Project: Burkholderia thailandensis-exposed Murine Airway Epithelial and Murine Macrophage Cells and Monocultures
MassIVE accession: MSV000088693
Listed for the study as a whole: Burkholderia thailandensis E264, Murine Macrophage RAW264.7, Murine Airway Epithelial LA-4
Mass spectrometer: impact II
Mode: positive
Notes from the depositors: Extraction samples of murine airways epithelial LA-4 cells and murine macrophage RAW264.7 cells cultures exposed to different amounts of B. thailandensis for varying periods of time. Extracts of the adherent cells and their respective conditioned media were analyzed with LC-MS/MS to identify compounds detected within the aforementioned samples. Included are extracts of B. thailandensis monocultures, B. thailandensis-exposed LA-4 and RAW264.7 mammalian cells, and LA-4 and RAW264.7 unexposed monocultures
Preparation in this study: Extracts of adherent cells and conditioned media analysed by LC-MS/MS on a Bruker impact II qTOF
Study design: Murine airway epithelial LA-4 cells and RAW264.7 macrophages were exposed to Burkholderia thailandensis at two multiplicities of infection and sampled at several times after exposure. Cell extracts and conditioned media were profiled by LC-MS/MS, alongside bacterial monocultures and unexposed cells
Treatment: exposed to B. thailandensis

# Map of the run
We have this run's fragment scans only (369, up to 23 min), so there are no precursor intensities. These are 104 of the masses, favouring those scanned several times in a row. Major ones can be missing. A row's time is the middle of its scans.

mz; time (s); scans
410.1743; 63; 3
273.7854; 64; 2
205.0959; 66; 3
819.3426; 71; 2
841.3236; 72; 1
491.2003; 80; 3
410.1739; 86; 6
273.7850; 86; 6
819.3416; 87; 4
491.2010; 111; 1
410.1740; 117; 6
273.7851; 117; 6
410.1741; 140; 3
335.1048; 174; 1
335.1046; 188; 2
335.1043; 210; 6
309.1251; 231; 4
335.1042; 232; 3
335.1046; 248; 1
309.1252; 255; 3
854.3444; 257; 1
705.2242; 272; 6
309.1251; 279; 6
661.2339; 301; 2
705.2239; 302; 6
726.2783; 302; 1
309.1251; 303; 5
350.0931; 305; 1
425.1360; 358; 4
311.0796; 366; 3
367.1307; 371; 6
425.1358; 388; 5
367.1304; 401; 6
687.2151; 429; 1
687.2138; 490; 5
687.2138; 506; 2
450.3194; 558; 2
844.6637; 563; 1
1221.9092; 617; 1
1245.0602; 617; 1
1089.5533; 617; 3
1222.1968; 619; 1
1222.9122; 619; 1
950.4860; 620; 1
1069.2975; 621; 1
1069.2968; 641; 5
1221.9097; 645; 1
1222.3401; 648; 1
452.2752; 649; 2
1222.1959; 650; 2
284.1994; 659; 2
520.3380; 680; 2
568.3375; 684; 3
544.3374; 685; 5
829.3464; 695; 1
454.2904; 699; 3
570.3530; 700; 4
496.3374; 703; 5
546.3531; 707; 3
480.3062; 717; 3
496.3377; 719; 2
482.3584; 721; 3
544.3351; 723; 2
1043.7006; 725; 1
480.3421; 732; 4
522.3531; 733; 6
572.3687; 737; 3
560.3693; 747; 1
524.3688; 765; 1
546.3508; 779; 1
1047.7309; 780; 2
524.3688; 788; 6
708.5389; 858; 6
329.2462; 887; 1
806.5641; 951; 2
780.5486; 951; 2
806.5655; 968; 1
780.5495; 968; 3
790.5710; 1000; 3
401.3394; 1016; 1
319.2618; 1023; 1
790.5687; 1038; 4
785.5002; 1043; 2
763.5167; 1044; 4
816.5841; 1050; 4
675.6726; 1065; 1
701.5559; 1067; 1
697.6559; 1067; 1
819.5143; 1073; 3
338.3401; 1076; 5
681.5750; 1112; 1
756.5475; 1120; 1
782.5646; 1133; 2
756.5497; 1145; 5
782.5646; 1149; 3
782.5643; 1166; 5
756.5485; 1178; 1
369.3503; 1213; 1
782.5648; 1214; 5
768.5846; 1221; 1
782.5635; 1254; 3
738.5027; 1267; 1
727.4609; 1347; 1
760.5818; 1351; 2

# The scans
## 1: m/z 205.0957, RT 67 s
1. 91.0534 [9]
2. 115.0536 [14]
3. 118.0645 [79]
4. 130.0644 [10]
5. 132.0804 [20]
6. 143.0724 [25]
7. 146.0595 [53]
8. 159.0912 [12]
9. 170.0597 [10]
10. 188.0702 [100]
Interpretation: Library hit: Tryptophan; C11H12N2O2; [M+H]+; NC(Cc1c[nH]c2ccccc12)C(=O)O.
Fragment ions: 91.0534 = C7H7+; 115.0536 = C9H7+ (loss of C2H6N2O2); 118.0645 = C8H8N+ (piece *c1c[nH]c2ccccc12); 130.0644 = C9H8N+ indolylmethyl (quinolinium); 132.0804 = C9H10N+ (piece *Cc1c[nH]c2ccccc12); 143.0724 = C10H9N+•; 146.0595 = C9H8NO+ (loss of C2H5NO); 159.0912 = C10H11N2+ tryptophan immonium; 170.0597 = C11H8NO+ (loss of H2O + NH3); 188.0702 = C11H10NO2+ (loss of NH3)

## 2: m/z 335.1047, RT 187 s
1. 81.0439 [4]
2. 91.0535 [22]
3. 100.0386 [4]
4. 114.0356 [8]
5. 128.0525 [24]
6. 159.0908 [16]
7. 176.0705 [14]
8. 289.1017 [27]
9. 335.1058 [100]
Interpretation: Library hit: Penicillin G; C16H18N2O4S; [M+H]+; CC1(C)SC2C(NC(=O)Cc3ccccc3)C(=O)N2C1C(=O)O.
Fragment ions: 81.0439 = C4H5N2+; 91.0535 = C7H7+ benzyl/tropylium; 114.0356 = C5H8NS+; 128.0525 = C6H10NS+; 159.0908 = C10H11N2+; 335.1058 = C16H19N2O4S+ precursor

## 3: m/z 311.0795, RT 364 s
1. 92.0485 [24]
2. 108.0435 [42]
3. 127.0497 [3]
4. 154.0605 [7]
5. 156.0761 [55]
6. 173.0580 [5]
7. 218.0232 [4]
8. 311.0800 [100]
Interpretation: [M+H]+, C12H14N4O4S, COc1cc(NS(=O)(=O)c2ccc(N)cc2)nc(OC)n1, Sulfadimethoxine [level 2].
Fragment ions: 92.0485 = C6H6N+ (piece *c1ccc(N)cc1); 108.0435 = C6H6NO+; 127.0497 = C5H7N2O2+; 154.0605 = C6H8N3O2+ (piece *Nc1cc(OC)nc(OC)n1); 156.0761 = C6H10N3O2+ (piece *Nc1cc(OC)nc(OC)n1); 311.0800 = C12H15N4O4S+ precursor

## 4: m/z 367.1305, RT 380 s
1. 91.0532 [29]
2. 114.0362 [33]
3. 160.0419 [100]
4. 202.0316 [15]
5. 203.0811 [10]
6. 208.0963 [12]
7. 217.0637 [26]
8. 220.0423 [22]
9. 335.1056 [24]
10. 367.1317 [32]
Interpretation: [M+H]+ of C17H22N2O5S, probably COC(=O)C(NC(=O)Cc1ccccc1)C1NC(C(=O)O)C(C)(C)S1. Likely class: Carboxylic acids and derivatives.
Fragment ions: 91.0532 = C7H7+ benzyl/tropylium; 114.0362 = C5H8NS+; 160.0419 = C6H10NO2S+ (piece *C1NC(C(=O)O)C(C)(C)S1); 202.0316 = C11H8NOS+; 203.0811 = C11H11N2O2+; 208.0963 = C11H14NO3+ (piece *C(NC(=O)Cc1ccccc1)C(=O)OC); 220.0423 = C11H10NO2S+; 367.1317 = C17H23N2O5S+ precursor
Possible structures for C17H22N2O5S [M+H]+ (probability): COC(=O)C(NC(=O)Cc1ccccc1)C1NC(C(=O)O)C(C)(C)S1 70%; something else 30%

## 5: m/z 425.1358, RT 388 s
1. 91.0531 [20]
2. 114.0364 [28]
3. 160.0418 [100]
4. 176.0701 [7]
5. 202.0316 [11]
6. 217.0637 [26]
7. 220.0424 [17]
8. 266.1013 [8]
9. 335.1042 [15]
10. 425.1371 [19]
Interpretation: Tentatively Furbucillin, CC(C)CC(OC(=O)c1ccco1)C(=O)NC1C(=O)N2C1SC(C)(C)C2C(=O)O or a related isomer (C19H24N2O7S, [M+H]+). This scan alone may not settle the call.
Fragment ions: 91.0531 = C7H7+; 114.0364 = C5H8NS+; 160.0418 = C6H10NO2S+; 176.0701 = C10H10NO2+; 202.0316 = C11H8NOS+; 266.1013 = C13H16NO5+; 335.1042 = C16H19N2O4S+ (loss of C3H6O3); 425.1371 = C19H25N2O7S+ precursor

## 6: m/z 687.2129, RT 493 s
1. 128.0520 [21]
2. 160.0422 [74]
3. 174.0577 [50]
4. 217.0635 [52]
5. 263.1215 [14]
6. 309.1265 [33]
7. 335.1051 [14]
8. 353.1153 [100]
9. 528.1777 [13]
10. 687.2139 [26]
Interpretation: Tentatively CC1(C)SC(C(NC(=O)Cc2ccccc2)C(=O)N2C(C(NC(=O)Cc3ccccc3)C(=O)O)SC(C)(C)C2C(=O)O)NC1C(=O)O or a related isomer (C32H38N4O9S2, [M+H]+).
Fragment ions: 128.0520 = C6H10NS+; 160.0422 = C6H10NO2S+; 174.0577 = C7H12NO2S+; 263.1215 = C10H19N2O6+; 528.1777 = C26H30N3O7S+; 687.2139 = C32H39N4O9S2+ precursor

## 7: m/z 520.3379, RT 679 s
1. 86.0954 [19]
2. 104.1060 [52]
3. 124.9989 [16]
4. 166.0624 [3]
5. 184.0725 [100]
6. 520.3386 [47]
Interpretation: Level 3: LPC 18:2 | C26H50NO7P | [M+H]+.
Fragment ions: 86.0954 = C5H12N+; 104.1060 = C5H14NO+; 124.9989 = C2H6O4P+; 520.3386 = C26H51NO7P+ precursor

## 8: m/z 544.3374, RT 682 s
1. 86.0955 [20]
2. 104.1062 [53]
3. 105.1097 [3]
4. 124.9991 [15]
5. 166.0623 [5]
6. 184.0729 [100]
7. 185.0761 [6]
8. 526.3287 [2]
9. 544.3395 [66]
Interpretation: Level 3: LPC 20:4 | C28H50NO7P | [M+H]+. The chain is known only by its carbons and double bonds.
Fragment ions: 86.0955 = C5H12N+; 104.1062 = C5H14NO+; 124.9991 = C2H6O4P+; 166.0623 = C5H13NO3P+; 544.3395 = C28H51NO7P+ precursor

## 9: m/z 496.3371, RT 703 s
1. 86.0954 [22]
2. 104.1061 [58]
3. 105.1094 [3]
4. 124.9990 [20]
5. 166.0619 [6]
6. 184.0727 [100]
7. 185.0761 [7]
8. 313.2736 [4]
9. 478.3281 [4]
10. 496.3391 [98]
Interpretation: Level 3: LPC 16:0 | C24H50NO7P | [M+H]+.
Fragment ions: 86.0954 = C5H12N+; 104.1061 = C5H14NO+; 124.9990 = C2H6O4P+; 166.0619 = C5H13NO3P+; 496.3391 = C24H51NO7P+ precursor

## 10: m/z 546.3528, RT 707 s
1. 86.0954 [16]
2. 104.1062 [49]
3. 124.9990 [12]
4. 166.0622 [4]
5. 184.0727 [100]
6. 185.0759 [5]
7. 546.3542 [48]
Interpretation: lysophosphatidylcholine; LPC 20:3; C28H52NO7P; [M+H]+.
Fragment ions: 86.0954 = C5H12N+; 104.1062 = C5H14NO+; 124.9990 = C2H6O4P+; 546.3542 = C28H53NO7P+ precursor

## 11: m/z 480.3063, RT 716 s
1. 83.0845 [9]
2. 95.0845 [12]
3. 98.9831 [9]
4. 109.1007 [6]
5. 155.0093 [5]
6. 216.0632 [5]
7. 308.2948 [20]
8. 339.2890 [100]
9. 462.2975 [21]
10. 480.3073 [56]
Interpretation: Fragments are those of a lysophosphatidylethanolamine. Mass fits LPE 18:1, C23H46NO7P, as [M+H]+.
Fragment ions: 83.0845 = C6H11+; 95.0845 = C7H11+; 98.9831 = H4O4P+; 109.1007 = C8H13+; 155.0093 = C3H8O5P+; 480.3073 = C23H47NO7P+ precursor

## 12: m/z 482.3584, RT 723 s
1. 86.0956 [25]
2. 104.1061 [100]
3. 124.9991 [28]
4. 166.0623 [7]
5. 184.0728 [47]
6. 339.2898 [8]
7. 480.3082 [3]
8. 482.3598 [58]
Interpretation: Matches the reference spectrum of LPC O-16:0: C24H52NO6P, ion [M+H]+.
Fragment ions: 86.0956 = C5H12N+; 104.1061 = C5H14NO+; 124.9991 = C2H6O4P+; 166.0623 = C5H13NO3P+; 482.3598 = C24H53NO6P+ precursor

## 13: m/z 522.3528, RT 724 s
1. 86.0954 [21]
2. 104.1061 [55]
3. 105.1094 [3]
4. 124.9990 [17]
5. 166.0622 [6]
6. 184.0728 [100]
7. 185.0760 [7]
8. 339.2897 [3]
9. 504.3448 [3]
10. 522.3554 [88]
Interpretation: Lipid: LPC 18:1 (C26H52NO7P, [M+H]+).
Fragment ions: 86.0954 = C5H12N+; 104.1061 = C5H14NO+; 124.9990 = C2H6O4P+; 166.0622 = C5H13NO3P+; 522.3554 = C26H53NO7P+ precursor

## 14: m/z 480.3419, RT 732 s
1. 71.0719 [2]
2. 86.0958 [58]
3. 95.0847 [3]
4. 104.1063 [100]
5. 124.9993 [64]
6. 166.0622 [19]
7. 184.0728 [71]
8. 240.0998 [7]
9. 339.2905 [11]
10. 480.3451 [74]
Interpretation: C24H50NO6P, seen as [M+H]+: LPC O-16:1.
Fragment ions: 86.0958 = C5H12N+; 95.0847 = C7H11+; 104.1063 = C5H14NO+; 124.9993 = C2H6O4P+; 166.0622 = C5H13NO3P+; 480.3451 = C24H51NO6P+ precursor

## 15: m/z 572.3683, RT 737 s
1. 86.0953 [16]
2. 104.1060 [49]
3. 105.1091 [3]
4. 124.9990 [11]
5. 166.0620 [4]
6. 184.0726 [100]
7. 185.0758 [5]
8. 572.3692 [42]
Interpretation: LPC 22:4, C30H54NO7P, [M+H]+; lysophosphatidylcholine by its class-specific fragments.
Fragment ions: 86.0953 = C5H12N+; 104.1060 = C5H14NO+; 124.9990 = C2H6O4P+; 572.3692 = C30H55NO7P+ precursor

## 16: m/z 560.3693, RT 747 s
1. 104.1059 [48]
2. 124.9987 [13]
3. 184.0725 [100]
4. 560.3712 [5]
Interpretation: Likely the lipid LPC 21:3 or its isomer PC O-21:3 (C29H54NO7P, [M+H]+).
Fragment ions: 104.1059 = C5H14NO+; 124.9987 = C2H6O4P+; 560.3712 = C29H55NO7P+ precursor

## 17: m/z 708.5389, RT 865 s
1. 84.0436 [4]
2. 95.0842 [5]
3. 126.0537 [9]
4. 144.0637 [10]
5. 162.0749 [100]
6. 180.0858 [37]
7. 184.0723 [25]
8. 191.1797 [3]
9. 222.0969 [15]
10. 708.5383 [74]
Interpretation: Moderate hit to Bacteriohopanetetrol carbapseudopentose ether, CC(CCC(O)C(O)C(O)COC1C(N)C(O)C(O)C1(O)CO)C1CCC2(C)C1CCC1(C)C2CCC2C3(C)CCCC(C)(C)C3CCC21C; C41H73NO8 as [M+H]+. The formula is firmer than the structure.
Fragment ions: 95.0842 = C7H11+; 126.0537 = C6H8NO2+; 144.0637 = C6H10NO3+; 162.0749 = C6H12NO4+; 180.0858 = C6H14NO5+; 708.5383 = C41H74NO8+ precursor

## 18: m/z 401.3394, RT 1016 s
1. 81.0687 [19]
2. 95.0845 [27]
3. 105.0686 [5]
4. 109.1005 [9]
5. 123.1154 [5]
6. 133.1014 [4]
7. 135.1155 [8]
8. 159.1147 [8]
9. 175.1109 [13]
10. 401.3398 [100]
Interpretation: Tentatively 7-Oxocholesterol, CC(C)CCCC(C)C1CCC2C3C(=O)C=C4CC(O)CCC4(C)C3CCC12C (C27H44O2, [M+H]+). Likely class: Steroids and steroid derivatives.
Fragment ions: 81.0687 = C6H9+; 95.0845 = C7H11+; 105.0686 = C8H9+; 109.1005 = C8H13+; 123.1154 = C9H15+; 135.1155 = C10H15+; 175.1109 = C12H15O+; 401.3398 = C27H45O2+ precursor
Possible structures for C27H44O2 [M+H]+ (probability): 7-Oxocholesterol, CC(C)CCCC(C)C1CCC2C3C(=O)C=C4CC(O)CCC4(C)C3CCC12C 61%; something else 39%

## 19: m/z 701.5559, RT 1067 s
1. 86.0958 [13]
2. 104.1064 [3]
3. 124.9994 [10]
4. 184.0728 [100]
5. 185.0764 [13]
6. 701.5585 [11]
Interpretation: SM 34:2;O2, C39H77N2O6P, [M+H]+; sphingomyelin by its class-specific fragments. Only the total of carbons and double bonds is known.
Fragment ions: 86.0958 = C5H12N+; 124.9994 = C2H6O4P+; 701.5585 = C39H78N2O6P+ precursor

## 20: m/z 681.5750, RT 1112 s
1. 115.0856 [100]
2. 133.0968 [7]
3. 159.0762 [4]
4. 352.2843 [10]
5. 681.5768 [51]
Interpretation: Tentatively CCCCCCCCCCCCCC(CC(=O)NC(CCCN)C(=O)O)OC(=O)CC(O)CCCCCCCC1CC1CCCCCC or a related isomer (C40H76N2O6, [M+H]+).
Fragment ions: 115.0856 = C5H11N2O+; 133.0968 = C5H13N2O2+; 352.2843 = C24H36N2+•; 681.5768 = C40H77N2O6+ precursor

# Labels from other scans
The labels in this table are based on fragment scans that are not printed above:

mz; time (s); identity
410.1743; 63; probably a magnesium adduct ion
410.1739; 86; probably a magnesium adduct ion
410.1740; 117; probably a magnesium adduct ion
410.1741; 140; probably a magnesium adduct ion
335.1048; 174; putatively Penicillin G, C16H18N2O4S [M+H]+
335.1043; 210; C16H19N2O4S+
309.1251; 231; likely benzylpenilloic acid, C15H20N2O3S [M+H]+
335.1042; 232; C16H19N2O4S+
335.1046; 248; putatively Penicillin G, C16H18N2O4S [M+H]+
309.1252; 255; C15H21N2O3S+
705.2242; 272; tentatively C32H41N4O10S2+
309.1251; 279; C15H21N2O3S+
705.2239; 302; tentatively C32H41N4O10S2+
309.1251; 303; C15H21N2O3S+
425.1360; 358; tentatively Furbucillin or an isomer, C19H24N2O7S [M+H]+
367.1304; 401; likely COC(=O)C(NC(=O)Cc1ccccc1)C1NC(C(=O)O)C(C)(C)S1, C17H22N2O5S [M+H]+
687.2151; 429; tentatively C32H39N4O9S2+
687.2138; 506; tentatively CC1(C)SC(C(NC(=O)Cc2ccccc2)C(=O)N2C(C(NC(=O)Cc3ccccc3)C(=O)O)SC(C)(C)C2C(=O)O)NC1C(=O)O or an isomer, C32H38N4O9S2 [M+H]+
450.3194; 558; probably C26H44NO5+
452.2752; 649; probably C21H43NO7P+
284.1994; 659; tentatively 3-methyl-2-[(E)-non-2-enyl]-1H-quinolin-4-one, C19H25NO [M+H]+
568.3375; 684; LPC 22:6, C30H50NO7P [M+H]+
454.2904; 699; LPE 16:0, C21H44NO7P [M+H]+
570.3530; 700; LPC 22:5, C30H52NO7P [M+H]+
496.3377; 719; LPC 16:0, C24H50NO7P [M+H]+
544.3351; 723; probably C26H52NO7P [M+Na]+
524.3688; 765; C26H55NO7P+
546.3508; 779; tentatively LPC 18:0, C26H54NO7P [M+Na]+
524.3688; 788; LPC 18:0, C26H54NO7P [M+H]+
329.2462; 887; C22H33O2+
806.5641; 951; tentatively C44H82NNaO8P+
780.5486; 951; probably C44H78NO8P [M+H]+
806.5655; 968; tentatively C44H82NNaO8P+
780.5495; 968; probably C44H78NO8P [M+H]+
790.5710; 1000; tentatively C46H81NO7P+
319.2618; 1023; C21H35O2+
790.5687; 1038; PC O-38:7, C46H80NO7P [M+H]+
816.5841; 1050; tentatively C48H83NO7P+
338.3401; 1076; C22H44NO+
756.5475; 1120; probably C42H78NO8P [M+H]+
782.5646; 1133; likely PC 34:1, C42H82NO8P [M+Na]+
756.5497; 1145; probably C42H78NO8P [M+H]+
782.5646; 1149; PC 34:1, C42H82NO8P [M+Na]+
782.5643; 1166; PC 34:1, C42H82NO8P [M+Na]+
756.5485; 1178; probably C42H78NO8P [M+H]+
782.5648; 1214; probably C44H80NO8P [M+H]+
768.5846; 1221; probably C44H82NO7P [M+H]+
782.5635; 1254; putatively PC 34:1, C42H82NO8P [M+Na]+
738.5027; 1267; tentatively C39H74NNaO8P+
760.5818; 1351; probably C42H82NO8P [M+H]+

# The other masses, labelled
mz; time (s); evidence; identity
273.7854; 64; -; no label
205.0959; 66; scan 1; putatively Tryptophan, C11H12N2O2 [M+H]+
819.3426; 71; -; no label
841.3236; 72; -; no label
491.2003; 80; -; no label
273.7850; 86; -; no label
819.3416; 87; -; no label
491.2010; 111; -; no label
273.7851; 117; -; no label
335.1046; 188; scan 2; putatively Penicillin G, C16H18N2O4S [M+H]+
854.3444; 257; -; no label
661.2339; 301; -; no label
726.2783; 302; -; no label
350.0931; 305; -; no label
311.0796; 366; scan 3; putatively Sulfadimethoxine, C12H14N4O4S [M+H]+, often an added standard
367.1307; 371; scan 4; likely COC(=O)C(NC(=O)Cc1ccccc1)C1NC(C(=O)O)C(C)(C)S1, C17H22N2O5S [M+H]+
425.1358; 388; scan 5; tentatively Furbucillin or an isomer, C19H24N2O7S [M+H]+
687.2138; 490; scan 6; tentatively CC1(C)SC(C(NC(=O)Cc2ccccc2)C(=O)N2C(C(NC(=O)Cc3ccccc3)C(=O)O)SC(C)(C)C2C(=O)O)NC1C(=O)O or an isomer, C32H38N4O9S2 [M+H]+
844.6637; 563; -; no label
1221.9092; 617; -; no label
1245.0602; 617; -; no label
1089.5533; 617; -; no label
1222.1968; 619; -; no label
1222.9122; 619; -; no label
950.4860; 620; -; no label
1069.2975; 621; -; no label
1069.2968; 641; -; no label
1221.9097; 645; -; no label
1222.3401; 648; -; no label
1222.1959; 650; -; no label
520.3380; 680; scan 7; LPC 18:2, C26H50NO7P [M+H]+
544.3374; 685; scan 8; LPC 20:4, C28H50NO7P [M+H]+
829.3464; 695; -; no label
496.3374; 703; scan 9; LPC 16:0, C24H50NO7P [M+H]+
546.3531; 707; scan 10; LPC 20:3, C28H52NO7P [M+H]+
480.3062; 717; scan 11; LPE 18:1, C23H46NO7P [M+H]+
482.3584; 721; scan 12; putatively LPC O-16:0, C24H52NO6P [M+H]+
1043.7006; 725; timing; probably [2M+H]+ of the molecule that gives 544.3351 (C26H52NO7P)
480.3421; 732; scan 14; putatively LPC O-16:1, C24H50NO6P [M+H]+
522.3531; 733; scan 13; LPC 18:1, C26H52NO7P [M+H]+
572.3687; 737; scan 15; LPC 22:4, C30H54NO7P [M+H]+
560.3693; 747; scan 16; likely LPC 21:3 or its isomer PC O-21:3, C29H54NO7P [M+H]+
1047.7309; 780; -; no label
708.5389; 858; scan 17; tentatively Bacteriohopanetetrol carbapseudopentose ether or an isomer, C41H73NO8 [M+H]+
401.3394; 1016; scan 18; tentatively 7-Oxocholesterol, C27H44O2 [M+H]+
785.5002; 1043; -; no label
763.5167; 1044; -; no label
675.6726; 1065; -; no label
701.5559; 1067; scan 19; SM 34:2;O2, C39H77N2O6P [M+H]+
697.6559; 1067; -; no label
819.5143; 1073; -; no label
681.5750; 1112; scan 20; tentatively CCCCCCCCCCCCCC(CC(=O)NC(CCCN)C(=O)O)OC(=O)CC(O)CCCCCCCC1CC1CCCCCC or an isomer, C40H76N2O6 [M+H]+
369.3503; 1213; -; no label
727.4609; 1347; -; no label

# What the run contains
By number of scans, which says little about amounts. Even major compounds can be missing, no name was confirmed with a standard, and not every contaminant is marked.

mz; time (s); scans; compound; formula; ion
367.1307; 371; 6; likely COC(=O)C(NC(=O)Cc1ccccc1)C1NC(C(=O)O)C(C)(C)S1; C17H22N2O5S; [M+H]+
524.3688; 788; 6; LPC 18:0; C26H54NO7P; [M+H]+
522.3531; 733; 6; LPC 18:1; C26H52NO7P; [M+H]+
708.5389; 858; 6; tentatively Bacteriohopanetetrol carbapseudopentose ether or an isomer; C41H73NO8; [M+H]+
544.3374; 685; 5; LPC 20:4; C28H50NO7P; [M+H]+
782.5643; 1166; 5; PC 34:1; C42H82NO8P; [M+Na]+
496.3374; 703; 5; LPC 16:0; C24H50NO7P; [M+H]+
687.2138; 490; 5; tentatively CC1(C)SC(C(NC(=O)Cc2ccccc2)C(=O)N2C(C(NC(=O)Cc3ccccc3)C(=O)O)SC(C)(C)C2C(=O)O)NC1C(=O)O or an isomer; C32H38N4O9S2; [M+H]+
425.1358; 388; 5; tentatively Furbucillin or an isomer; C19H24N2O7S; [M+H]+
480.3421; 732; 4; putatively LPC O-16:1; C24H50NO6P; [M+H]+
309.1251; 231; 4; likely benzylpenilloic acid; C15H20N2O3S; [M+H]+
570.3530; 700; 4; LPC 22:5; C30H52NO7P; [M+H]+
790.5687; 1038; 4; PC O-38:7; C46H80NO7P; [M+H]+
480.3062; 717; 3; LPE 18:1; C23H46NO7P; [M+H]+
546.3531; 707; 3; LPC 20:3; C28H52NO7P; [M+H]+
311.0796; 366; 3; putatively Sulfadimethoxine, often an added standard; C12H14N4O4S; [M+H]+
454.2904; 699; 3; LPE 16:0; C21H44NO7P; [M+H]+
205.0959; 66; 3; putatively Tryptophan; C11H12N2O2; [M+H]+
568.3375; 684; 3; LPC 22:6; C30H50NO7P; [M+H]+
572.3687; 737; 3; LPC 22:4; C30H54NO7P; [M+H]+
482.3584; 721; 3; putatively LPC O-16:0; C24H52NO6P; [M+H]+
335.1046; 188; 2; putatively Penicillin G; C16H18N2O4S; [M+H]+
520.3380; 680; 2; LPC 18:2; C26H50NO7P; [M+H]+
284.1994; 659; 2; tentatively 3-methyl-2-[(E)-non-2-enyl]-1H-quinolin-4-one; C19H25NO; [M+H]+
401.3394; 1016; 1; tentatively 7-Oxocholesterol; C27H44O2; [M+H]+
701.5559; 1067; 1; SM 34:2;O2; C39H77N2O6P; [M+H]+
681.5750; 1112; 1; tentatively CCCCCCCCCCCCCC(CC(=O)NC(CCCN)C(=O)O)OC(=O)CC(O)CCCCCCCC1CC1CCCCCC or an isomer; C40H76N2O6; [M+H]+
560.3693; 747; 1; likely LPC 21:3 or its isomer PC O-21:3; C29H54NO7P; [M+H]+